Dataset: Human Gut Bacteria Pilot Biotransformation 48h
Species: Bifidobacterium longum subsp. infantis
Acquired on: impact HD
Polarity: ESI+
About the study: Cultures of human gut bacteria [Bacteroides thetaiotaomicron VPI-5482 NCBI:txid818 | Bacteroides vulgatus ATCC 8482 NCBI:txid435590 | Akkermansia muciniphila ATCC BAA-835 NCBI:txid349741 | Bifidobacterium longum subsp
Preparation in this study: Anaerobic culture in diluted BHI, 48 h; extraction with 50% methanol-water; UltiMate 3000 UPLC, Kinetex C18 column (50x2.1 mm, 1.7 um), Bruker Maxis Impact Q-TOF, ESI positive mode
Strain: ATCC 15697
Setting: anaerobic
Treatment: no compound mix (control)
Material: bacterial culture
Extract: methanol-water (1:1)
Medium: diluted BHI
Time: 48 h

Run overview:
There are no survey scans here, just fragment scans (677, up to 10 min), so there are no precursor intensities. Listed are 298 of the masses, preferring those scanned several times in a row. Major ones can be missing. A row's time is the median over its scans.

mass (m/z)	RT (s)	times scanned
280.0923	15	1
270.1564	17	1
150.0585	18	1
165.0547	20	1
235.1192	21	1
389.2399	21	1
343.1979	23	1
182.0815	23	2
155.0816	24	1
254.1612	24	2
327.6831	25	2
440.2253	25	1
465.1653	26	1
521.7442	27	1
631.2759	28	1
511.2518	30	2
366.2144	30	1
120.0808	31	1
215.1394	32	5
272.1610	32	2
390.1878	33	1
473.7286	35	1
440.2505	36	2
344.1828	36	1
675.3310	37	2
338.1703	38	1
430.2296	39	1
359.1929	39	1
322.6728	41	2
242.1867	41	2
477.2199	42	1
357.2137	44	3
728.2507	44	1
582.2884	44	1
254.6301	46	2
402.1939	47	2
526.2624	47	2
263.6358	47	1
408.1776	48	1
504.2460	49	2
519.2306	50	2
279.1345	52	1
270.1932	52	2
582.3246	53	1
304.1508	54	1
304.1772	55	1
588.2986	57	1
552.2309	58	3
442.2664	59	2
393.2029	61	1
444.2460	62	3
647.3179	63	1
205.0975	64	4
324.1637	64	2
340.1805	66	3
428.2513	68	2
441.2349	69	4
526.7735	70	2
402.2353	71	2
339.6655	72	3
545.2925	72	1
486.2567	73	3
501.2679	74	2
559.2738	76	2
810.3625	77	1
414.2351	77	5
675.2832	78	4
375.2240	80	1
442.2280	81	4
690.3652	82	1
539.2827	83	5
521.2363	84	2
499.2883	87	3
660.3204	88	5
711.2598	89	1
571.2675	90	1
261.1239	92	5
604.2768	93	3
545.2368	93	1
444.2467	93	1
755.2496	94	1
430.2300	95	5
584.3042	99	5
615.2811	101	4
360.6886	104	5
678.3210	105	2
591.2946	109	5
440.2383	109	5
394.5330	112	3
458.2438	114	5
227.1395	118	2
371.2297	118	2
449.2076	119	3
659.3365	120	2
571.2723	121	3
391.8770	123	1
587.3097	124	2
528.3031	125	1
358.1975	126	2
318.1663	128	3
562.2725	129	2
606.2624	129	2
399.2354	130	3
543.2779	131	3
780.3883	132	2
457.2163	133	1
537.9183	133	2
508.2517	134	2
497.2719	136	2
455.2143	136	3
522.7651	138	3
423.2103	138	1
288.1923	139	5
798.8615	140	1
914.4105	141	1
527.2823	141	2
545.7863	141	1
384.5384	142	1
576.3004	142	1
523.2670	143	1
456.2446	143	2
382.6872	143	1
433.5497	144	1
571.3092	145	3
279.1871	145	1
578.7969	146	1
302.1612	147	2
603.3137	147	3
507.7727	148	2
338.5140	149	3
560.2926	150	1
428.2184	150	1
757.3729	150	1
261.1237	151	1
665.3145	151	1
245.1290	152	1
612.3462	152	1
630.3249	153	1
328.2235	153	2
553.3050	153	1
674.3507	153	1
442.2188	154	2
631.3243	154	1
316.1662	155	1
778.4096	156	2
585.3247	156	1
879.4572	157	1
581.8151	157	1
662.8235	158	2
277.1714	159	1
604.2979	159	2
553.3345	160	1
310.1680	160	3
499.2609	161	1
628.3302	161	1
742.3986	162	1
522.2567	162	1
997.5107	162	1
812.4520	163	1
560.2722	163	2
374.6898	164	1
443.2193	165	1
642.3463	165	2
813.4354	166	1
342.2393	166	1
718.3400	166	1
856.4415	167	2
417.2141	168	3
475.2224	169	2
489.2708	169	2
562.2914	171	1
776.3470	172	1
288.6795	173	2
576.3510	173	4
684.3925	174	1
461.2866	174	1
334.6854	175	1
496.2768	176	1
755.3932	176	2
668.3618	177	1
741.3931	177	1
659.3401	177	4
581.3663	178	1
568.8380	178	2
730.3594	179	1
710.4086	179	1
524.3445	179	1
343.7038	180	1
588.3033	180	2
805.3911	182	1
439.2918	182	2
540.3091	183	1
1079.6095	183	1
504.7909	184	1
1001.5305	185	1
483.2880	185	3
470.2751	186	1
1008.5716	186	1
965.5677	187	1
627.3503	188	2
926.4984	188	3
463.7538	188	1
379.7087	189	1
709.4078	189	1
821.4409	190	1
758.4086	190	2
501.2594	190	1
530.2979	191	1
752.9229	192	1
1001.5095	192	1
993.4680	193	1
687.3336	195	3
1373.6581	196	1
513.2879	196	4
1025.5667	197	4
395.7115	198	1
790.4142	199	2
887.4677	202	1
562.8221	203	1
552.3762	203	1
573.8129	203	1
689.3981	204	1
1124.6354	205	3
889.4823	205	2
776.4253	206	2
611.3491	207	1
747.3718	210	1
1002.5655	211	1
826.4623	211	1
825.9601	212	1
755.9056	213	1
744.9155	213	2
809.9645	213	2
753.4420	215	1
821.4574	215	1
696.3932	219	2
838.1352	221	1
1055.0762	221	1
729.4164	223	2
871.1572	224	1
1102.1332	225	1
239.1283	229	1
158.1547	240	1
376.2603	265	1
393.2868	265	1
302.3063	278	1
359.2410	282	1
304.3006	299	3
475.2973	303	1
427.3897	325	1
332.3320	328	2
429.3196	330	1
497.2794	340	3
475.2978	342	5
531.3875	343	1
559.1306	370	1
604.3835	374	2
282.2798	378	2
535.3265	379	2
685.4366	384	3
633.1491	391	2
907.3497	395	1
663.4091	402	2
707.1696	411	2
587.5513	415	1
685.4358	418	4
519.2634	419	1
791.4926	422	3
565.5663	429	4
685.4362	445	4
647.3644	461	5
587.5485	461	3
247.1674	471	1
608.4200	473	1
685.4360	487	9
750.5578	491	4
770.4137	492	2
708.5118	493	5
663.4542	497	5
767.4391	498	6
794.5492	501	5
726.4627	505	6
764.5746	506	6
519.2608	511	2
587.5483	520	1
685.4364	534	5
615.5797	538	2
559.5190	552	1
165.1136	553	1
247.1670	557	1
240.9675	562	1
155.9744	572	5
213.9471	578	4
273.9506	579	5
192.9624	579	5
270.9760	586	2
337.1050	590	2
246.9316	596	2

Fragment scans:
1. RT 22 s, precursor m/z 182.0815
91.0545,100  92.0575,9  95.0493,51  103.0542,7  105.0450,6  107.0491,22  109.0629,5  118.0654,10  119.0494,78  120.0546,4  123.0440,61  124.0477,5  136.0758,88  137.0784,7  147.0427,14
Tyrosine, C9H11NO3, [M+H]+, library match (level 2). SMILES NC(Cc1ccc(O)cc1)C(=O)O. (Organic acids and derivatives > Carboxylic acids and derivatives).
Peak formulas, by exact mass:
  m/z 91.0545 C7H7+ benzyl/tropylium
  m/z 95.0493 C6H7O+ (C3H5NO2 lost)
  m/z 103.0542 C8H7+ (CH5NO3 lost)
  m/z 107.0491 C7H7O+ hydroxybenzyl
  m/z 118.0654 C8H8N+ (CH2O2 + H2O lost)
  m/z 119.0494 C8H7O+ (CH5NO2 lost)
  m/z 123.0440 C7H7O2+ (C2H5NO lost)
  m/z 136.0758 C8H10NO+ tyrosine immonium

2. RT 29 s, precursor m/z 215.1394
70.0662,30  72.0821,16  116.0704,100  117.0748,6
Level 2: Valylproline | C10H18N2O3 | [M+H]+ | O=C(O)C1CCCN1C(=O)C(N)C(C)C. Belongs to Organic acids and derivatives > Carboxylic acids and derivatives.
Peak formulas, by exact mass:
  m/z 116.0704 C5H10NO2+ (C5H9NO lost)

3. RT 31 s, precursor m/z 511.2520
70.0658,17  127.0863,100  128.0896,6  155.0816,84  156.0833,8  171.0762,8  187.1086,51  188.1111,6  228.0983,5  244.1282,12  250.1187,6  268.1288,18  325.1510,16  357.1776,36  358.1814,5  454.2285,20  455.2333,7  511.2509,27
Tentatively CC(NC(=O)C1CCCN1C(=O)CNC(=O)C1CC(O)CN1C(=O)C1CCCN1C(=O)CN)C(=O)O or a related isomer (C22H34N6O8, [M+H]+). Likely class: Polypeptides.
Peak formulas, by exact mass:
  m/z 70.0658 C4H8N+
  m/z 127.0863 C6H11N2O+
  m/z 155.0816 C7H11N2O2+
  m/z 171.0762 C7H11N2O3+
  m/z 187.1086 C8H15N2O3+
  m/z 228.0983 C9H14N3O4+
  m/z 244.1282 C8H16N6O3+•
  m/z 250.1187 C12H16N3O3+
  m/z 268.1288 C12H18N3O4+
  m/z 325.1510 C14H21N4O5+ (C8H14N2O3 lost)
  m/z 357.1776 C15H25N4O6+ (C7H10N2O2 lost)
  m/z 454.2285 C20H32N5O7+ (C2H3NO lost)
  m/z 511.2509 C22H35N6O8+ (precursor)

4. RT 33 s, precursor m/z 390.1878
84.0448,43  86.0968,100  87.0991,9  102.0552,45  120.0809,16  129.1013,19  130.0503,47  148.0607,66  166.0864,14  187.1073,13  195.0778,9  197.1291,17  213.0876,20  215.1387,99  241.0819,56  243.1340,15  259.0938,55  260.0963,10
Tentatively Leu-Glu-Glu, CC(C)CC(N)C(=O)NC(CCC(=O)O)C(=O)NC(CCC(=O)O)C(=O)O or a related isomer (C16H27N3O8, [M+H]+). Likely class: Polypeptides.
Chance of each structure for C16H27N3O8 [M+H]+:
  Leu-Glu-Glu, CC(C)CC(N)C(=O)NC(CCC(=O)O)C(=O)NC(CCC(=O)O)C(=O)O, p=40%
  Ile-Glu-Glu, CCC(C)C(N)C(=O)NC(CCC(=O)O)C(=O)NC(CCC(=O)O)C(=O)O, p=6%
  none of these, p=54%
Peak formulas, by exact mass:
  m/z 84.0448 C4H6NO+
  m/z 86.0968 C5H12N+
  m/z 102.0552 C4H8NO2+
  m/z 120.0809 C8H10N+
  m/z 130.0503 C5H8NO3+
  m/z 148.0607 C5H10NO4+
  m/z 166.0864 C9H12NO2+
  m/z 187.1073 C8H15N2O3+
  m/z 197.1291 C10H17N2O2+ (C6H11NO6 lost)
  m/z 213.0876 C9H13N2O4+ (C7H15NO4 lost)
  m/z 215.1387 C10H19N2O3+ (C6H9NO5 lost)
  m/z 241.0819 C10H13N2O5+ (C6H15NO3 lost)
  m/z 243.1340 C11H19N2O4+ (C5H9NO4 lost)

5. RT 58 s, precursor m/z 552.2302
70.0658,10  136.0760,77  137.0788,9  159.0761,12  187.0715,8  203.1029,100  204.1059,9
Tentatively CC(NC(=O)C(N)CC(=O)O)C(=O)NC(Cc1ccc(O)cc1)C(=O)N1CCCC1C(=O)NC(CO)C(=O)O or a related isomer (C24H33N5O10, [M+H]+). Likely class: Polypeptides.
Chance of each structure for C24H33N5O10 [M+H]+:
  CC(NC(=O)C(N)CC(=O)O)C(=O)NC(Cc1ccc(O)cc1)C(=O)N1CCCC1C(=O)NC(CO)C(=O)O, p=24%
  NCC(=O)NC(CCC(=O)O)C(=O)NC(Cc1ccc(O)cc1)C(=O)N1CCCC1C(=O)NC(CO)C(=O)O (in silico), p=3%
  none of these, p=73%
Peak formulas, by exact mass:
  m/z 70.0658 C4H8N+
  m/z 136.0760 C8H10NO+
  m/z 159.0761 C6H11N2O3+
  m/z 187.0715 C7H11N2O4+
  m/z 203.1029 C8H15N2O4+

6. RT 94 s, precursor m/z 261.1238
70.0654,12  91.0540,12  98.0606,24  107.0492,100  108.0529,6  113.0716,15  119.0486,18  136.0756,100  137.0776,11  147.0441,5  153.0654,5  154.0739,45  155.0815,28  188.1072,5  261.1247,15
C14H16N2O3, seen as [M+H]+. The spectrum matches cyclo(tyrosyl-prolyl), O=C1C(Cc2ccc(O)cc2)N=C(O)C2CCCN12 (MSI level 2). Class: Carboxylic acids and derivatives.
Peak formulas, by exact mass:
  m/z 70.0654 C4H8N+ pyrrolinium (proline/pyrrolidine immonium)
  m/z 91.0540 C7H7+ benzyl/tropylium
  m/z 98.0606 C5H8NO+ (C9H9NO2 lost)
  m/z 107.0492 C7H7O+ hydroxybenzyl
  m/z 113.0716 C5H9N2O+ (C9H8O2 lost)
  m/z 119.0486 C8H7O+ (C6H10N2O2 lost)
  m/z 136.0756 C8H10NO+ tyrosine immonium
  m/z 147.0441 C9H7O2+ (C5H10N2O lost)
  m/z 153.0654 C7H9N2O2+ (C7H8O lost)
  m/z 154.0739 C7H10N2O2+•
  m/z 155.0815 C7H11N2O2+ (C7H6O lost)
  m/z 188.1072 C12H14NO+ (C2H3NO2 lost)
  m/z 261.1247 C14H17N2O3+ (precursor)

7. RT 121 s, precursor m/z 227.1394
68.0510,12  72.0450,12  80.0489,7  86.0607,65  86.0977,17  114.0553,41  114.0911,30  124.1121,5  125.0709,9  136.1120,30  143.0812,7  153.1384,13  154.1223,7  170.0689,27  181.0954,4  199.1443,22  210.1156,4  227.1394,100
Likely cyclo(L-Leu-L-4-Hyp), CC(C)CC1NC(=O)C2CC(O)CN2C1=O or a close isomer (C11H18N2O3, [M+H]+). Likely class: Carboxylic acids and derivatives.
Chance of each structure for C11H18N2O3 [M+H]+:
  cyclo(L-Leu-L-4-Hyp), CC(C)CC1NC(=O)C2CC(O)CN2C1=O, p=47%
  CCC(C)C1NC(=O)C2CC(O)CN2C1=O, p=4%
  CC(C)CC1NC(=O)C2C(O)CCN2C1=O, p=4%
  none of these, p=45%
Peak formulas, by exact mass:
  m/z 72.0450 C3H6NO+ (C8H13NO2 lost)
  m/z 80.0489 C5H6N+ (C6H13NO3 lost)
  m/z 86.0607 C4H8NO+ (C7H11NO2 lost)
  m/z 114.0553 C5H8NO2+ (C6H11NO lost)
  m/z 114.0911 C6H12NO+ (C5H7NO2 lost)
  m/z 124.1121 C8H14N+ (C3H5NO3 lost)
  m/z 125.0709 C6H9N2O+ (C5H10O2 lost)
  m/z 136.1120 C9H14N+ (C2H5NO3 lost)
  m/z 143.0812 C6H11N2O2+ (C5H8O lost)
  m/z 153.1384 C9H17N2+ (C2H2O3 lost)
  m/z 154.1223 C9H16NO+ (C2H3NO2 lost)
  m/z 170.0689 C7H10N2O3+•
  m/z 199.1443 C10H19N2O2+ (CO lost)
  m/z 227.1394 C11H19N2O3+ (precursor)

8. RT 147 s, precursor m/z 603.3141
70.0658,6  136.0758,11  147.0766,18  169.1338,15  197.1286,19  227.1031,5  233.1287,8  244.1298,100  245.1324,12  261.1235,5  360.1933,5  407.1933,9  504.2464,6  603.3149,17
Likely CC(C)C(N)C(=O)N1CCCC1C(=O)NC(Cc1ccc(O)cc1)C(=O)N1CCCC1C(=O)NC(CCC(N)=O)C(=O)O or a close isomer (C29H42N6O8, [M+H]+). Likely class: Polypeptides.
Peak formulas, by exact mass:
  m/z 70.0658 C4H8N+
  m/z 136.0758 C8H10NO+
  m/z 147.0766 C5H11N2O3+
  m/z 169.1338 C9H17N2O+
  m/z 197.1286 C10H17N2O2+
  m/z 233.1287 C13H17N2O2+
  m/z 244.1298 C10H18N3O4+
  m/z 261.1235 C14H17N2O3+
  m/z 407.1933 C19H27N4O6+ (C10H16N2O2 lost)
  m/z 504.2464 C24H34N5O7+ (C5H9NO lost)
  m/z 603.3149 C29H43N6O8+ (precursor)

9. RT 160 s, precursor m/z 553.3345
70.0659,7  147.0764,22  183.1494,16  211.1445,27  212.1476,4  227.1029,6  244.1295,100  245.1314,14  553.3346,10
Tentatively CC(C)CC(N)C(=O)N1CCCC1C(=O)NC(C(=O)N1CCCC1C(=O)NC(CCC(N)=O)C(=O)O)C(C)C or a related isomer (C26H44N6O7, [M+H]+).
Peak formulas, by exact mass:
  m/z 70.0659 C4H8N+
  m/z 147.0764 C5H11N2O3+
  m/z 183.1494 C10H19N2O+
  m/z 211.1445 C11H19N2O2+
  m/z 227.1029 C10H15N2O4+
  m/z 244.1295 C10H18N3O4+
  m/z 553.3346 C26H45N6O7+ (precursor)

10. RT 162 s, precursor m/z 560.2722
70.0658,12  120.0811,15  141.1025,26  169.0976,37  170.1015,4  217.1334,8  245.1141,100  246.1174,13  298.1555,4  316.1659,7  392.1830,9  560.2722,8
Likely CC(N)C(=O)N1CCCC1C(=O)NC(Cc1ccccc1)C(=O)N1CCCC1C(=O)NC(CCC(=O)O)C(=O)O or a close isomer (C27H37N5O8, [M+H]+). Likely class: Polypeptides.
Peak formulas, by exact mass:
  m/z 70.0658 C4H8N+
  m/z 120.0811 C8H10N+
  m/z 141.1025 C7H13N2O+
  m/z 169.0976 C8H13N2O2+
  m/z 217.1334 C13H17N2O+
  m/z 245.1141 C10H17N2O5+
  m/z 298.1555 C17H20N3O2+
  m/z 316.1659 C17H22N3O3+
  m/z 560.2722 C27H38N5O8+ (precursor)

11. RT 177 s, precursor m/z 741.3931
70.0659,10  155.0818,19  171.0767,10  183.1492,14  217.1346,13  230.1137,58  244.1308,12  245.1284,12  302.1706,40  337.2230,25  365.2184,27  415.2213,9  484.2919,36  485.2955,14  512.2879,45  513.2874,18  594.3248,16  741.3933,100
Tentatively CCC(C)C(NC(=O)C1CCCN1C(=O)CNC(=O)C1CCCN1C(=O)C(N)Cc1ccccc1)C(=O)N1CCCC1C(=O)NC(CC(N)=O)C(=O)O or a related isomer (C36H52N8O9, [M+H]+).
Peak formulas, by exact mass:
  m/z 70.0659 C4H8N+
  m/z 155.0818 C7H11N2O2+
  m/z 171.0767 C7H11N2O3+
  m/z 183.1492 C10H19N2O+
  m/z 217.1346 C13H17N2O+
  m/z 230.1137 C9H16N3O4+
  m/z 244.1308 C11H14N7+
  m/z 245.1284 C14H17N2O2+
  m/z 302.1706 C13H24N3O5+
  m/z 512.2879 C27H38N5O5+
  m/z 513.2874 C31H37N4O3+
  m/z 594.3248 C27H44N7O8+ (C9H9NO lost)
  m/z 741.3933 C36H53N8O9+ (precursor)

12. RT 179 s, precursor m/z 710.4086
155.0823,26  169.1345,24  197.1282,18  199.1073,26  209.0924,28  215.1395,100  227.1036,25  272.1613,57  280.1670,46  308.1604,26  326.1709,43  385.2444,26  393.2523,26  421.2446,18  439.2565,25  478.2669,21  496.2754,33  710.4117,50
Tentatively CC(C)CC(NC(=O)C(NC(=O)C1CCCN1C(=O)C(N)CCC(=O)O)C(C)C)C(=O)NCC(=O)N1CCCC1C(=O)NC(C(=O)O)C(C)C or a related isomer (C33H55N7O10, [M+H]+). Likely class: Polypeptides.
Peak formulas, by exact mass:
  m/z 155.0823 C7H11N2O2+
  m/z 169.1345 C9H17N2O+
  m/z 197.1282 C10H17N2O2+
  m/z 199.1073 C9H15N2O3+
  m/z 209.0924 C10H13N2O3+
  m/z 215.1395 C10H19N2O3+
  m/z 280.1670 C16H24O4+•
  m/z 308.1604 C15H22N3O4+
  m/z 326.1709 C15H24N3O5+
  m/z 478.2669 C23H36N5O6+
  m/z 496.2754 C23H38N5O7+
  m/z 710.4117 C33H56N7O10+ (precursor)

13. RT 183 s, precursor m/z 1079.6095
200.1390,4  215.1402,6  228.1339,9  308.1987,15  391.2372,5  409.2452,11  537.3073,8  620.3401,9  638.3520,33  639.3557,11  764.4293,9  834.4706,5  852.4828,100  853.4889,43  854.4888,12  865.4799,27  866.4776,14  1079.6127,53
Tentatively CCC(C)C(NC(=O)C(N)CC(N)=O)C(=O)N1CCCC1C(=O)N1CCCC1C(=O)NC(CC(C)C)C(=O)NC(C(=O)NC(CCC(N)=O)C(=O)NC(C(=O)N1CCCC1C(=O)NC(C(=O)O)C(C)C)C(C)O)C(C)O or a related isomer (C49H82N12O15, [M+H]+). Likely class: Polypeptides.
Chance of each structure for C49H82N12O15 [M+H]+:
  CCC(C)C(NC(=O)C(N)CC(N)=O)C(=O)N1CCCC1C(=O)N1CCCC1C(=O)NC(CC(C)C)C(=O)NC(C(=O)NC(CCC(N)=O)C(=O)NC(C(=O)N1CCCC1C(=O)NC(C(=O)O)C(C)C)C(C)O)C(C)O, p=34%
  CC(C)CC(NC(=O)C1CCCN1C(=O)C1CCCN1C(=O)C(CC(C)C)NC(=O)C(N)CC(N)=O)C(=O)NC(C(=O)NC(CCC(N)=O)C(=O)NC(C(=O)N1CCCC1C(=O)NC(C(=O)O)C(C)C)C(C)O)C(C)O (in silico), p=3%
  none of these, p=63%
Peak formulas, by exact mass:
  m/z 200.1390 C9H18N3O2+
  m/z 228.1339 C10H18N3O3+
  m/z 1079.6127 C49H83N12O15+ (precursor)

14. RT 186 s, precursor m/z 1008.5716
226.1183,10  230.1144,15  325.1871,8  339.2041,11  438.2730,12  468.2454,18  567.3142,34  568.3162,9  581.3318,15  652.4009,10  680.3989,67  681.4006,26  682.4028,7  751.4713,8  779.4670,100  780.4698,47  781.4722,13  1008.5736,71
Tentatively CCC(C)C(NC(=O)C(CCC(=O)O)NC(=O)C(CC(C)C)NC(=O)C(CCC(N)=O)NC(=O)C1CCCN1C(=O)C(N)C(C)C)C(=O)NC(C(=O)N1CCCC1C(=O)NC(CC(N)=O)C(=O)O)C(C)C or a related isomer (C46H77N11O14, [M+H]+).
Peak formulas, by exact mass:
  m/z 226.1183 C10H16N3O3+
  m/z 1008.5736 C46H78N11O14+ (precursor)

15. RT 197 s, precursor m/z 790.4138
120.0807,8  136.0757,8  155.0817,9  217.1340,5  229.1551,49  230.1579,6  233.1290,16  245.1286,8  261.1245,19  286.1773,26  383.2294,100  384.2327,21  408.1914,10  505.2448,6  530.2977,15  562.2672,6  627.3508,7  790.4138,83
Likely CCC(C)C(NC(=O)C1CCCN1C(=O)CNC(=O)C1CCCN1C(=O)C(Cc1ccccc1)NC(=O)C1CCCN1C(=O)C(N)Cc1ccc(O)cc1)C(=O)O or a close isomer (C41H55N7O9, [M+H]+).
Peak formulas, by exact mass:
  m/z 120.0807 C8H10N+
  m/z 136.0757 C8H10NO+
  m/z 155.0817 C7H11N2O2+
  m/z 217.1340 C13H17N2O+
  m/z 229.1551 C11H21N2O3+
  m/z 233.1290 C13H17N2O2+
  m/z 245.1286 C14H17N2O2+
  m/z 261.1245 C14H17N2O3+
  m/z 383.2294 C18H31N4O5+
  m/z 408.1914 C23H26N3O4+
  m/z 530.2977 C27H40N5O6+
  m/z 562.2672 C30H36N5O6+
  m/z 790.4138 C41H56N7O9+ (precursor)

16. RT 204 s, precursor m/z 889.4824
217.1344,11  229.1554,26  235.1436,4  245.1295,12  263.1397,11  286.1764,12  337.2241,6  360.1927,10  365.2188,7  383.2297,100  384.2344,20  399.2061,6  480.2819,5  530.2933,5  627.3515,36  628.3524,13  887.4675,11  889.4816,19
Tentatively CCC(C)C(NC(=O)C1CCCN1C(=O)CNC(=O)C1CCCN1C(=O)C(Cc1ccccc1)NC(=O)C1CCCN1C(=O)C(Cc1ccc(O)cc1)NC(=O)C(N)C(C)C)C(=O)O or a related isomer (C46H64N8O10, [M+H]+). Likely class: Carboxylic acids and derivatives.
Chance of each structure for C46H64N8O10 [M+H]+:
  CCC(C)C(NC(=O)C1CCCN1C(=O)CNC(=O)C1CCCN1C(=O)C(Cc1ccccc1)NC(=O)C1CCCN1C(=O)C(Cc1ccc(O)cc1)NC(=O)C(N)C(C)C)C(=O)O, p=38%
  none of these, p=62%
Peak formulas, by exact mass:
  m/z 217.1344 C13H17N2O+
  m/z 229.1554 C11H21N2O3+
  m/z 235.1436 C13H19N2O2+
  m/z 245.1295 C14H17N2O2+
  m/z 263.1397 C14H19N2O3+
  m/z 337.2241 C17H29N4O3+
  m/z 399.2061 C26H27N2O2+
  m/z 889.4816 C46H65N8O10+ (precursor)

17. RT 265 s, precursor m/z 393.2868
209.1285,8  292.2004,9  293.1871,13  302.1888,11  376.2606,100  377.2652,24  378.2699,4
[M+NH4]+ of C21H33N3O3; best candidate, uncertain: CC(C)(C)C(=O)Nc1cc(NC(=O)C(C)(C)C)cc(NC(=O)C(C)(C)C)c1. Likely class: Benzene and substituted derivatives.
Chance of each structure for C21H33N3O3 [M+NH4]+:
  CC(C)(C)C(=O)Nc1cc(NC(=O)C(C)(C)C)cc(NC(=O)C(C)(C)C)c1, p=67%
  N-[3,5-bis(2-methylbutanoylamino)phenyl]-2-methylbutanamide, CCC(C)C(=O)Nc1cc(NC(=O)C(C)CC)cc(NC(=O)C(C)CC)c1, p=5%
  none of these, p=28%
Peak formulas, by exact mass:
  m/z 209.1285 C11H17N2O2+ (C10H20N2O lost)
  m/z 293.1871 C16H25N2O3+ (C5H12N2 lost)
  m/z 302.1888 C19H26O3+•
  m/z 376.2606 C21H34N3O3+ (NH3 lost)

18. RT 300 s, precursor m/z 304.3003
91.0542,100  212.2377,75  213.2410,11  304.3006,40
[M]+ of C21H38N: Benzododecinium, CCCCCCCCCCCC[N+](C)(C)Cc1ccccc1, or an isomer much like it. Likely class: Benzene and substituted derivatives.
Peak formulas, by exact mass:
  m/z 91.0542 C7H7+
  m/z 212.2377 C14H30N+ (C7H8 lost)
  m/z 304.3006 C21H38N+ (precursor)

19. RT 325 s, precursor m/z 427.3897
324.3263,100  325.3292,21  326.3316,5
Tentatively carboxymethyl-dimethyl-[3-(octadecanoylamino)propyl]azanium, CCCCCCCCCCCCCCCCCC(=O)NCCC[N+](C)(C)CC(=O)[O-] or a related isomer (C25H50N2O3, [M+H]+).
Peak formulas, by exact mass:
  m/z 324.3263 C21H42NO+ (C4H9NO2 lost)

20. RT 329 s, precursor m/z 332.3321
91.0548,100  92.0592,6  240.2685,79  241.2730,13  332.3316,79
[M]+ of C23H42N: Benzyl-dimethyl-tetradecylammonium, CCCCCCCCCCCCCC[N+](C)(C)Cc1ccccc1, or an isomer much like it. Likely class: Benzene and substituted derivatives.
Peak formulas, by exact mass:
  m/z 91.0548 C7H7+
  m/z 240.2685 C16H34N+ (C7H8 lost)
  m/z 332.3316 C23H42N+ (precursor)

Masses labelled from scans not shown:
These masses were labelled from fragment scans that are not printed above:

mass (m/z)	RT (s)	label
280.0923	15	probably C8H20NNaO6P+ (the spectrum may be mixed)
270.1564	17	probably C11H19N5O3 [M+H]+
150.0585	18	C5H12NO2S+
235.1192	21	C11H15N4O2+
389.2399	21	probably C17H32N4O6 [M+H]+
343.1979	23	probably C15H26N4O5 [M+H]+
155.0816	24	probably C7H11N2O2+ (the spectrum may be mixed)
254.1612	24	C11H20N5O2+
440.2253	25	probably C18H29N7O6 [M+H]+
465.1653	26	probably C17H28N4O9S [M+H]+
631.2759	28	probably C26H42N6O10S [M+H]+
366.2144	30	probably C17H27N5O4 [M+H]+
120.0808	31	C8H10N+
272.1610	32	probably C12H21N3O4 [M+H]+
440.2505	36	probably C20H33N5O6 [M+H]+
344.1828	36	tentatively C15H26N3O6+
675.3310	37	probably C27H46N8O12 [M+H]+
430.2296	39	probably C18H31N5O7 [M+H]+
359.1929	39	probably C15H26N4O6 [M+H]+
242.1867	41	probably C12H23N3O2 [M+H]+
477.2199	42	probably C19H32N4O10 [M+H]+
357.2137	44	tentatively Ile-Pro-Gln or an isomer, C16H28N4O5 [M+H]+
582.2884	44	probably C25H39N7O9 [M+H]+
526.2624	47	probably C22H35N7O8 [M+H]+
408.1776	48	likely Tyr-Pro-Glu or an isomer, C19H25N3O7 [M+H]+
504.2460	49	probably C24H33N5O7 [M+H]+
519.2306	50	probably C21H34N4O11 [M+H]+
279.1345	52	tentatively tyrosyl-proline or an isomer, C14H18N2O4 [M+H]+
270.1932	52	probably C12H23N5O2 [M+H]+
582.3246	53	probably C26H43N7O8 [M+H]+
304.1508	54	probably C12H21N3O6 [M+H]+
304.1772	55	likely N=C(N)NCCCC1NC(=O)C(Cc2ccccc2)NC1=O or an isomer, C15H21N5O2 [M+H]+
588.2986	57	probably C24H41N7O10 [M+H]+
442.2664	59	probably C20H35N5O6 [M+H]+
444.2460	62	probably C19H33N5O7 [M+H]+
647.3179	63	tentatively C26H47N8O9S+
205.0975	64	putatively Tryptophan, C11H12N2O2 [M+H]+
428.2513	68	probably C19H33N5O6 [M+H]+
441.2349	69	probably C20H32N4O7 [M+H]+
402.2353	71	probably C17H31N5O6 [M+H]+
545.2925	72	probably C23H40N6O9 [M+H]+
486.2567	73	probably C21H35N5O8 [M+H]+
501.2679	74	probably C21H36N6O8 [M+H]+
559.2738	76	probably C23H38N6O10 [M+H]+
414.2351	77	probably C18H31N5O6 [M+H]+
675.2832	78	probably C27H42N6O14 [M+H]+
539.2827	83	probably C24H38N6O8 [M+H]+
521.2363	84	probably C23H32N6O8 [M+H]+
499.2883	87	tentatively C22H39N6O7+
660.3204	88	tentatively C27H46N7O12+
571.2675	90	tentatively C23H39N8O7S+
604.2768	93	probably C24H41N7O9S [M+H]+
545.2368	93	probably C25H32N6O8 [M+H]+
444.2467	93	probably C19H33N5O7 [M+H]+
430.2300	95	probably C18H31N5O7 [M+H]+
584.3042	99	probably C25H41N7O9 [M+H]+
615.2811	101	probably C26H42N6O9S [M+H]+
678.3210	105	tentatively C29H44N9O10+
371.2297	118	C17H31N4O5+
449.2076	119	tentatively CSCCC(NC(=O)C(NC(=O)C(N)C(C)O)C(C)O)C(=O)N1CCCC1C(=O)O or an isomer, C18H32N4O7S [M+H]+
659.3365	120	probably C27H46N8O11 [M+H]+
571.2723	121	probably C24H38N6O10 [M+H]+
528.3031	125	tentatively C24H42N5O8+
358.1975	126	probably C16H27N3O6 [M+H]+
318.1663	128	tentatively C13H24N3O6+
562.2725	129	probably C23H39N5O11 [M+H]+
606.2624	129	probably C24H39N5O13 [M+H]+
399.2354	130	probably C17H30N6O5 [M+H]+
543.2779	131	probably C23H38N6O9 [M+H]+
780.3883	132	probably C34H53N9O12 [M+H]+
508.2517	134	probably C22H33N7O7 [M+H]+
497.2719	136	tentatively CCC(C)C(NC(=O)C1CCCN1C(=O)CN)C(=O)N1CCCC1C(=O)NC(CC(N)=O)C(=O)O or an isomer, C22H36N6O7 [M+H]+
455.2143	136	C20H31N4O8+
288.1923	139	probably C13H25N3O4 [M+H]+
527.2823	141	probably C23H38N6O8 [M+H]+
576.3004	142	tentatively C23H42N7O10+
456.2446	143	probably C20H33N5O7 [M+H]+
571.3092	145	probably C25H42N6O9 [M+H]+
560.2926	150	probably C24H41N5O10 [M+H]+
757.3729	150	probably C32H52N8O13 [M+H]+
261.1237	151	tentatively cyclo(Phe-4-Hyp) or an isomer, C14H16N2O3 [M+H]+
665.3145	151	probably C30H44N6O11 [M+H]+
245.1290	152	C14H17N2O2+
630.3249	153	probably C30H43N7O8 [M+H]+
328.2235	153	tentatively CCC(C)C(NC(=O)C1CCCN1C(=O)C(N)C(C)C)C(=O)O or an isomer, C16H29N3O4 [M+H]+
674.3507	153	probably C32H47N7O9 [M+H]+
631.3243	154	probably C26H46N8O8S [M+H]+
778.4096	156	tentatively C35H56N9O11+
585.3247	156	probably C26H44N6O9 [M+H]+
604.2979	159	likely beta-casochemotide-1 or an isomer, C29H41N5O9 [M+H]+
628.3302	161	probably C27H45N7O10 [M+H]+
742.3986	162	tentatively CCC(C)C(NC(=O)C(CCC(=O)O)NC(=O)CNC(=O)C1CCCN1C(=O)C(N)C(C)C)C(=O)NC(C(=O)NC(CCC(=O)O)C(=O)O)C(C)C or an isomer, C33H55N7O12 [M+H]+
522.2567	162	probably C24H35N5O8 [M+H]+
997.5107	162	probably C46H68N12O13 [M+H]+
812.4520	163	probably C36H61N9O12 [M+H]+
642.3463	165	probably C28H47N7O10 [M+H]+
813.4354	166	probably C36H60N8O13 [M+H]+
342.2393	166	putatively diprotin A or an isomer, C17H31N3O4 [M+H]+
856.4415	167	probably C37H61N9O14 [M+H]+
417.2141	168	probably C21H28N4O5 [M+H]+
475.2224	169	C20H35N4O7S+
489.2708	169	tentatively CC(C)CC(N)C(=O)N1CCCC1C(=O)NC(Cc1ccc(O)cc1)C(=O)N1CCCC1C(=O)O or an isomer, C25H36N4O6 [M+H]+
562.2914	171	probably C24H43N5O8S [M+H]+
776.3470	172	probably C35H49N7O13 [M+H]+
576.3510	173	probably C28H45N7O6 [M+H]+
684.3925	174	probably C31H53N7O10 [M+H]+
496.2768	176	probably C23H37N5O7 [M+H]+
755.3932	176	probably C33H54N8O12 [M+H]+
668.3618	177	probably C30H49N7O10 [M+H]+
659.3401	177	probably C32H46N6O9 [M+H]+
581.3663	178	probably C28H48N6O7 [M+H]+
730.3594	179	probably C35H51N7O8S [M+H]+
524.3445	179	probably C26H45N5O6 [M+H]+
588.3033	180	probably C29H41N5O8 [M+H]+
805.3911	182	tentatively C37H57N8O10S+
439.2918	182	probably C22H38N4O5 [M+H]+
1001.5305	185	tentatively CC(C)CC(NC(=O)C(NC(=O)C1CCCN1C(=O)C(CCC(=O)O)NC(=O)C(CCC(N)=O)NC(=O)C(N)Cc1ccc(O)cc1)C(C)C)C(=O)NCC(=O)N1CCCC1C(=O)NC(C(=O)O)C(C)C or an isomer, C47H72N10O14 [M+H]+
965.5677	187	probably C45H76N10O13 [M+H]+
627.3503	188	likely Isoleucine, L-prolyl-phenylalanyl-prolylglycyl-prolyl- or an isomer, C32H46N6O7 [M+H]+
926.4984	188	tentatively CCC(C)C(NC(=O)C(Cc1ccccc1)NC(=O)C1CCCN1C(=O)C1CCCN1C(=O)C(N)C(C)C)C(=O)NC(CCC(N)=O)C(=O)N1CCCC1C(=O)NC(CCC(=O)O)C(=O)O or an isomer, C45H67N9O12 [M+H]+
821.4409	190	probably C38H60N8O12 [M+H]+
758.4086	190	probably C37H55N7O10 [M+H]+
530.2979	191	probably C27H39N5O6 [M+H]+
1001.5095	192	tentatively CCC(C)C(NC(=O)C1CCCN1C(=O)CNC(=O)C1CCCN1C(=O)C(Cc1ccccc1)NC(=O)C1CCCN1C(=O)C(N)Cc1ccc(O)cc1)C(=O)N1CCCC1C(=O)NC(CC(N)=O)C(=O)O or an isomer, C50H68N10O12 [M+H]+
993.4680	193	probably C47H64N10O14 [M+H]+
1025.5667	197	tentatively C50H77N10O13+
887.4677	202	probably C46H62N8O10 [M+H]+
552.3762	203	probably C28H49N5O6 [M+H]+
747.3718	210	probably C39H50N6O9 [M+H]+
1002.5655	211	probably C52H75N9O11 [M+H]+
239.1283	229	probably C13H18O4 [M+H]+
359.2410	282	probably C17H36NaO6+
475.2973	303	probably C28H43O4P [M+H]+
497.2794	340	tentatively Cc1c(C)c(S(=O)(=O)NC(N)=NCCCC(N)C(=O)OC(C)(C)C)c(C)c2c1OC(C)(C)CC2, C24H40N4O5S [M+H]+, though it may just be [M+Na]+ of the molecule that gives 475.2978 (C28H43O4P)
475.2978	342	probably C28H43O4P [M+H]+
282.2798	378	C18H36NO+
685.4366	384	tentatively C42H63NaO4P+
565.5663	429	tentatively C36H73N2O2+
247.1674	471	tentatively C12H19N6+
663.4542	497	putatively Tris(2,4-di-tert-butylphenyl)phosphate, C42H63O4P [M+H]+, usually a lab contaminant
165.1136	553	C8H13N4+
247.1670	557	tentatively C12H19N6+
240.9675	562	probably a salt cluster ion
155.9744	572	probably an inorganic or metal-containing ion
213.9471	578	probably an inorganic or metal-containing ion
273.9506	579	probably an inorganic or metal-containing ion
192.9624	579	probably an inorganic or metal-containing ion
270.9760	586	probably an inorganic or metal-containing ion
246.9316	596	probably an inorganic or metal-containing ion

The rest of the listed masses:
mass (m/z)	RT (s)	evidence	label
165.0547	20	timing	probably [M+H-NH3]+ of the molecule that gives 182.0815 (putatively Tyrosine)
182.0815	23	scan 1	putatively Tyrosine, C9H11NO3 [M+H]+
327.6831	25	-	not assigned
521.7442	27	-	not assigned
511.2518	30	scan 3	tentatively CC(NC(=O)C1CCCN1C(=O)CNC(=O)C1CC(O)CN1C(=O)C1CCCN1C(=O)CN)C(=O)O or an isomer, C22H34N6O8 [M+H]+
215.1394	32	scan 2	putatively Valylproline, C10H18N2O3 [M+H]+
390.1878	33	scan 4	tentatively Leu-Glu-Glu or an isomer, C16H27N3O8 [M+H]+
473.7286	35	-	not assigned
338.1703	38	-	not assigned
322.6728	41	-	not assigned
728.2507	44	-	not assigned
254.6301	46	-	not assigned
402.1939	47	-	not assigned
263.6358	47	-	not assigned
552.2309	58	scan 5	tentatively CC(NC(=O)C(N)CC(=O)O)C(=O)NC(Cc1ccc(O)cc1)C(=O)N1CCCC1C(=O)NC(CO)C(=O)O or an isomer, C24H33N5O10 [M+H]+
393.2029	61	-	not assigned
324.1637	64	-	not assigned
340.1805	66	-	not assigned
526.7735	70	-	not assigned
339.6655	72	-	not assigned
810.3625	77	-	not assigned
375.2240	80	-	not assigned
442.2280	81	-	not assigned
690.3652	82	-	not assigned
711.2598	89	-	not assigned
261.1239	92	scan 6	putatively cyclo(tyrosyl-prolyl), C14H16N2O3 [M+H]+
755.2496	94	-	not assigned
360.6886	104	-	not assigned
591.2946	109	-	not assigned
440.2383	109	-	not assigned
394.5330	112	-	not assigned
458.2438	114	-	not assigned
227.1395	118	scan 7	likely cyclo(L-Leu-L-4-Hyp) or an isomer, C11H18N2O3 [M+H]+
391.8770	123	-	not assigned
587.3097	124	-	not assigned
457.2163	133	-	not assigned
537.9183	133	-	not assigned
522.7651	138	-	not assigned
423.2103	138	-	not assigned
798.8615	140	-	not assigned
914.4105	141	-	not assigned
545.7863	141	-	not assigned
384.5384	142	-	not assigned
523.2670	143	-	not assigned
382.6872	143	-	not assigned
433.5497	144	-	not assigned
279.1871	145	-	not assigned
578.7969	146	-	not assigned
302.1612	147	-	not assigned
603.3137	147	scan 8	likely CC(C)C(N)C(=O)N1CCCC1C(=O)NC(Cc1ccc(O)cc1)C(=O)N1CCCC1C(=O)NC(CCC(N)=O)C(=O)O or an isomer, C29H42N6O8 [M+H]+
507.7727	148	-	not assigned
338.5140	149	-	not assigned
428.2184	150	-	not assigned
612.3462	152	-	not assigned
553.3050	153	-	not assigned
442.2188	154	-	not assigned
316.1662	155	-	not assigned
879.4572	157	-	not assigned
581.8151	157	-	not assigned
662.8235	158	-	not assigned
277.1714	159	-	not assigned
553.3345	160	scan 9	tentatively CC(C)CC(N)C(=O)N1CCCC1C(=O)NC(C(=O)N1CCCC1C(=O)NC(CCC(N)=O)C(=O)O)C(C)C or an isomer, C26H44N6O7 [M+H]+
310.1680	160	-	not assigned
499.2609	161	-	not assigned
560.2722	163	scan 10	likely CC(N)C(=O)N1CCCC1C(=O)NC(Cc1ccccc1)C(=O)N1CCCC1C(=O)NC(CCC(=O)O)C(=O)O or an isomer, C27H37N5O8 [M+H]+
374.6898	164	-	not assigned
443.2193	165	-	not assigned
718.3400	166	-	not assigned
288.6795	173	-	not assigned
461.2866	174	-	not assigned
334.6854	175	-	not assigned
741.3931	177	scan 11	tentatively CCC(C)C(NC(=O)C1CCCN1C(=O)CNC(=O)C1CCCN1C(=O)C(N)Cc1ccccc1)C(=O)N1CCCC1C(=O)NC(CC(N)=O)C(=O)O or an isomer, C36H52N8O9 [M+H]+
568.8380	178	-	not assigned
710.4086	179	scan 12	tentatively CC(C)CC(NC(=O)C(NC(=O)C1CCCN1C(=O)C(N)CCC(=O)O)C(C)C)C(=O)NCC(=O)N1CCCC1C(=O)NC(C(=O)O)C(C)C or an isomer, C33H55N7O10 [M+H]+
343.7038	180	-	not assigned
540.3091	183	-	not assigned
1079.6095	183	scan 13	tentatively CCC(C)C(NC(=O)C(N)CC(N)=O)C(=O)N1CCCC1C(=O)N1CCCC1C(=O)NC(CC(C)C)C(=O)NC(C(=O)NC(CCC(N)=O)C(=O)NC(C(=O)N1CCCC1C(=O)NC(C(=O)O)C(C)C)C(C)O)C(C)O or an isomer, C49H82N12O15 [M+H]+
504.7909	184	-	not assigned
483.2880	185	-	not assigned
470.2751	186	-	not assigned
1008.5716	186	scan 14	tentatively CCC(C)C(NC(=O)C(CCC(=O)O)NC(=O)C(CC(C)C)NC(=O)C(CCC(N)=O)NC(=O)C1CCCN1C(=O)C(N)C(C)C)C(=O)NC(C(=O)N1CCCC1C(=O)NC(CC(N)=O)C(=O)O)C(C)C or an isomer, C46H77N11O14 [M+H]+
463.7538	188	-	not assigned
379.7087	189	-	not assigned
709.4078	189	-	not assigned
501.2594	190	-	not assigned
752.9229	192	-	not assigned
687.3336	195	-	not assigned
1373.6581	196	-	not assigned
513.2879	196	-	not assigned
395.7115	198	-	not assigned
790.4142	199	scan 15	likely CCC(C)C(NC(=O)C1CCCN1C(=O)CNC(=O)C1CCCN1C(=O)C(Cc1ccccc1)NC(=O)C1CCCN1C(=O)C(N)Cc1ccc(O)cc1)C(=O)O or an isomer, C41H55N7O9 [M+H]+
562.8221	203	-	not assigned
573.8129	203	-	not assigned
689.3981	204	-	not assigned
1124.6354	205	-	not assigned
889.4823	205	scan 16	tentatively CCC(C)C(NC(=O)C1CCCN1C(=O)CNC(=O)C1CCCN1C(=O)C(Cc1ccccc1)NC(=O)C1CCCN1C(=O)C(Cc1ccc(O)cc1)NC(=O)C(N)C(C)C)C(=O)O or an isomer, C46H64N8O10 [M+H]+
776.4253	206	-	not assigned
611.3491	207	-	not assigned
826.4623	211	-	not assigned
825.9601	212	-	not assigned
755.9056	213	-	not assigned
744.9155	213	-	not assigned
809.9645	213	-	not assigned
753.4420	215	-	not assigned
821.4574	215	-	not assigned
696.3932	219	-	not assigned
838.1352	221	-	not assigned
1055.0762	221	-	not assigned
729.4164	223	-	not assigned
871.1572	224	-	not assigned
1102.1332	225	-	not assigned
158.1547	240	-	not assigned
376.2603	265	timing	probably [M+H]+ of the molecule that gives 393.2868 (C21H33N3O3), usually a lab contaminant
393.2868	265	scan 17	tentatively CC(C)(C)C(=O)Nc1cc(NC(=O)C(C)(C)C)cc(NC(=O)C(C)(C)C)c1, C21H33N3O3 [M+NH4]+, usually a lab contaminant
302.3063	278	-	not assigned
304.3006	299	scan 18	Benzododecinium or an isomer, C21H38N [M]+, usually a lab contaminant
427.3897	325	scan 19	tentatively carboxymethyl-dimethyl-[3-(octadecanoylamino)propyl]azanium or an isomer, C25H50N2O3 [M+H]+, usually a lab contaminant
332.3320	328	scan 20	Benzyl-dimethyl-tetradecylammonium or an isomer, C23H42N [M]+, usually a lab contaminant
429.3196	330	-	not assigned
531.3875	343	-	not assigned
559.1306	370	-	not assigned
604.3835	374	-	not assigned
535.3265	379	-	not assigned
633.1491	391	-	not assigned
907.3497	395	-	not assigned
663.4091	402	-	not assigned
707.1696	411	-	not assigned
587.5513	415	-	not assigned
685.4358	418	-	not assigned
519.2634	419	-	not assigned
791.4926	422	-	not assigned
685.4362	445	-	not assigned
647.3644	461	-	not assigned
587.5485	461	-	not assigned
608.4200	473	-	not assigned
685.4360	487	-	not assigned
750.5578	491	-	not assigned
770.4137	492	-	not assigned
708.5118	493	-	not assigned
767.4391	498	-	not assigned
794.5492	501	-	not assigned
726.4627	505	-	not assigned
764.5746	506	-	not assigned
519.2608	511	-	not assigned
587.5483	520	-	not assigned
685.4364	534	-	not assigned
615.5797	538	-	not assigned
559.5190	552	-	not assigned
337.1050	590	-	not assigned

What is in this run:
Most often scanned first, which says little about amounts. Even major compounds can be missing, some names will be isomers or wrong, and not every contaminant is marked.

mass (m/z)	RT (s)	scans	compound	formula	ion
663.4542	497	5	putatively Tris(2,4-di-tert-butylphenyl)phosphate, usually a lab contaminant	C42H63O4P	[M+H]+
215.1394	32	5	putatively Valylproline	C10H18N2O3	[M+H]+
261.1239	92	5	putatively cyclo(tyrosyl-prolyl)	C14H16N2O3	[M+H]+
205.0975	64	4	putatively Tryptophan	C11H12N2O2	[M+H]+
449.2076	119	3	tentatively CSCCC(NC(=O)C(NC(=O)C(N)C(C)O)C(C)O)C(=O)N1CCCC1C(=O)O or an isomer	C18H32N4O7S	[M+H]+
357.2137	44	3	tentatively Ile-Pro-Gln or an isomer	C16H28N4O5	[M+H]+
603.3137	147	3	likely CC(C)C(N)C(=O)N1CCCC1C(=O)NC(Cc1ccc(O)cc1)C(=O)N1CCCC1C(=O)NC(CCC(N)=O)C(=O)O or an isomer	C29H42N6O8	[M+H]+
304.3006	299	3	Benzododecinium or an isomer, usually a lab contaminant	C21H38N	[M]+
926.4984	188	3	tentatively CCC(C)C(NC(=O)C(Cc1ccccc1)NC(=O)C1CCCN1C(=O)C1CCCN1C(=O)C(N)C(C)C)C(=O)NC(CCC(N)=O)C(=O)N1CCCC1C(=O)NC(CCC(=O)O)C(=O)O or an isomer	C45H67N9O12	[M+H]+
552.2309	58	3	tentatively CC(NC(=O)C(N)CC(=O)O)C(=O)NC(Cc1ccc(O)cc1)C(=O)N1CCCC1C(=O)NC(CO)C(=O)O or an isomer	C24H33N5O10	[M+H]+
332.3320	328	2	Benzyl-dimethyl-tetradecylammonium or an isomer, usually a lab contaminant	C23H42N	[M]+
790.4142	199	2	likely CCC(C)C(NC(=O)C1CCCN1C(=O)CNC(=O)C1CCCN1C(=O)C(Cc1ccccc1)NC(=O)C1CCCN1C(=O)C(N)Cc1ccc(O)cc1)C(=O)O or an isomer	C41H55N7O9	[M+H]+
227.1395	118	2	likely cyclo(L-Leu-L-4-Hyp) or an isomer	C11H18N2O3	[M+H]+
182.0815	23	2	putatively Tyrosine	C9H11NO3	[M+H]+
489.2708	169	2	tentatively CC(C)CC(N)C(=O)N1CCCC1C(=O)NC(Cc1ccc(O)cc1)C(=O)N1CCCC1C(=O)O or an isomer	C25H36N4O6	[M+H]+
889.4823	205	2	tentatively CCC(C)C(NC(=O)C1CCCN1C(=O)CNC(=O)C1CCCN1C(=O)C(Cc1ccccc1)NC(=O)C1CCCN1C(=O)C(Cc1ccc(O)cc1)NC(=O)C(N)C(C)C)C(=O)O or an isomer	C46H64N8O10	[M+H]+
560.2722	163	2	likely CC(N)C(=O)N1CCCC1C(=O)NC(Cc1ccccc1)C(=O)N1CCCC1C(=O)NC(CCC(=O)O)C(=O)O or an isomer	C27H37N5O8	[M+H]+
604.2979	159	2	likely beta-casochemotide-1 or an isomer	C29H41N5O9	[M+H]+
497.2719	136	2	tentatively CCC(C)C(NC(=O)C1CCCN1C(=O)CN)C(=O)N1CCCC1C(=O)NC(CC(N)=O)C(=O)O or an isomer	C22H36N6O7	[M+H]+
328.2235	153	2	tentatively CCC(C)C(NC(=O)C1CCCN1C(=O)C(N)C(C)C)C(=O)O or an isomer	C16H29N3O4	[M+H]+
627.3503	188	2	likely Isoleucine, L-prolyl-phenylalanyl-prolylglycyl-prolyl- or an isomer	C32H46N6O7	[M+H]+
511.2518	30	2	tentatively CC(NC(=O)C1CCCN1C(=O)CNC(=O)C1CC(O)CN1C(=O)C1CCCN1C(=O)CN)C(=O)O or an isomer	C22H34N6O8	[M+H]+
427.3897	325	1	tentatively carboxymethyl-dimethyl-[3-(octadecanoylamino)propyl]azanium or an isomer, usually a lab contaminant	C25H50N2O3	[M+H]+
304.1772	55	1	likely N=C(N)NCCCC1NC(=O)C(Cc2ccccc2)NC1=O or an isomer	C15H21N5O2	[M+H]+
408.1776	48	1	likely Tyr-Pro-Glu or an isomer	C19H25N3O7	[M+H]+
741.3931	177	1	tentatively CCC(C)C(NC(=O)C1CCCN1C(=O)CNC(=O)C1CCCN1C(=O)C(N)Cc1ccccc1)C(=O)N1CCCC1C(=O)NC(CC(N)=O)C(=O)O or an isomer	C36H52N8O9	[M+H]+
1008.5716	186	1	tentatively CCC(C)C(NC(=O)C(CCC(=O)O)NC(=O)C(CC(C)C)NC(=O)C(CCC(N)=O)NC(=O)C1CCCN1C(=O)C(N)C(C)C)C(=O)NC(C(=O)N1CCCC1C(=O)NC(CC(N)=O)C(=O)O)C(C)C or an isomer	C46H77N11O14	[M+H]+
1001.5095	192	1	tentatively CCC(C)C(NC(=O)C1CCCN1C(=O)CNC(=O)C1CCCN1C(=O)C(Cc1ccccc1)NC(=O)C1CCCN1C(=O)C(N)Cc1ccc(O)cc1)C(=O)N1CCCC1C(=O)NC(CC(N)=O)C(=O)O or an isomer	C50H68N10O12	[M+H]+
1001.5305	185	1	tentatively CC(C)CC(NC(=O)C(NC(=O)C1CCCN1C(=O)C(CCC(=O)O)NC(=O)C(CCC(N)=O)NC(=O)C(N)Cc1ccc(O)cc1)C(C)C)C(=O)NCC(=O)N1CCCC1C(=O)NC(C(=O)O)C(C)C or an isomer	C47H72N10O14	[M+H]+
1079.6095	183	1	tentatively CCC(C)C(NC(=O)C(N)CC(N)=O)C(=O)N1CCCC1C(=O)N1CCCC1C(=O)NC(CC(C)C)C(=O)NC(C(=O)NC(CCC(N)=O)C(=O)NC(C(=O)N1CCCC1C(=O)NC(C(=O)O)C(C)C)C(C)O)C(C)O or an isomer	C49H82N12O15	[M+H]+
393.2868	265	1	tentatively CC(C)(C)C(=O)Nc1cc(NC(=O)C(C)(C)C)cc(NC(=O)C(C)(C)C)c1, usually a lab contaminant	C21H33N3O3	[M+NH4]+
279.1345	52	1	tentatively tyrosyl-proline or an isomer	C14H18N2O4	[M+H]+
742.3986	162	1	tentatively CCC(C)C(NC(=O)C(CCC(=O)O)NC(=O)CNC(=O)C1CCCN1C(=O)C(N)C(C)C)C(=O)NC(C(=O)NC(CCC(=O)O)C(=O)O)C(C)C or an isomer	C33H55N7O12	[M+H]+
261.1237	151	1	tentatively cyclo(Phe-4-Hyp) or an isomer	C14H16N2O3	[M+H]+
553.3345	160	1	tentatively CC(C)CC(N)C(=O)N1CCCC1C(=O)NC(C(=O)N1CCCC1C(=O)NC(CCC(N)=O)C(=O)O)C(C)C or an isomer	C26H44N6O7	[M+H]+
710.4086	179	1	tentatively CC(C)CC(NC(=O)C(NC(=O)C1CCCN1C(=O)C(N)CCC(=O)O)C(C)C)C(=O)NCC(=O)N1CCCC1C(=O)NC(C(=O)O)C(C)C or an isomer	C33H55N7O10	[M+H]+
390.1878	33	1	tentatively Leu-Glu-Glu or an isomer	C16H27N3O8	[M+H]+
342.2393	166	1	putatively diprotin A or an isomer	C17H31N3O4	[M+H]+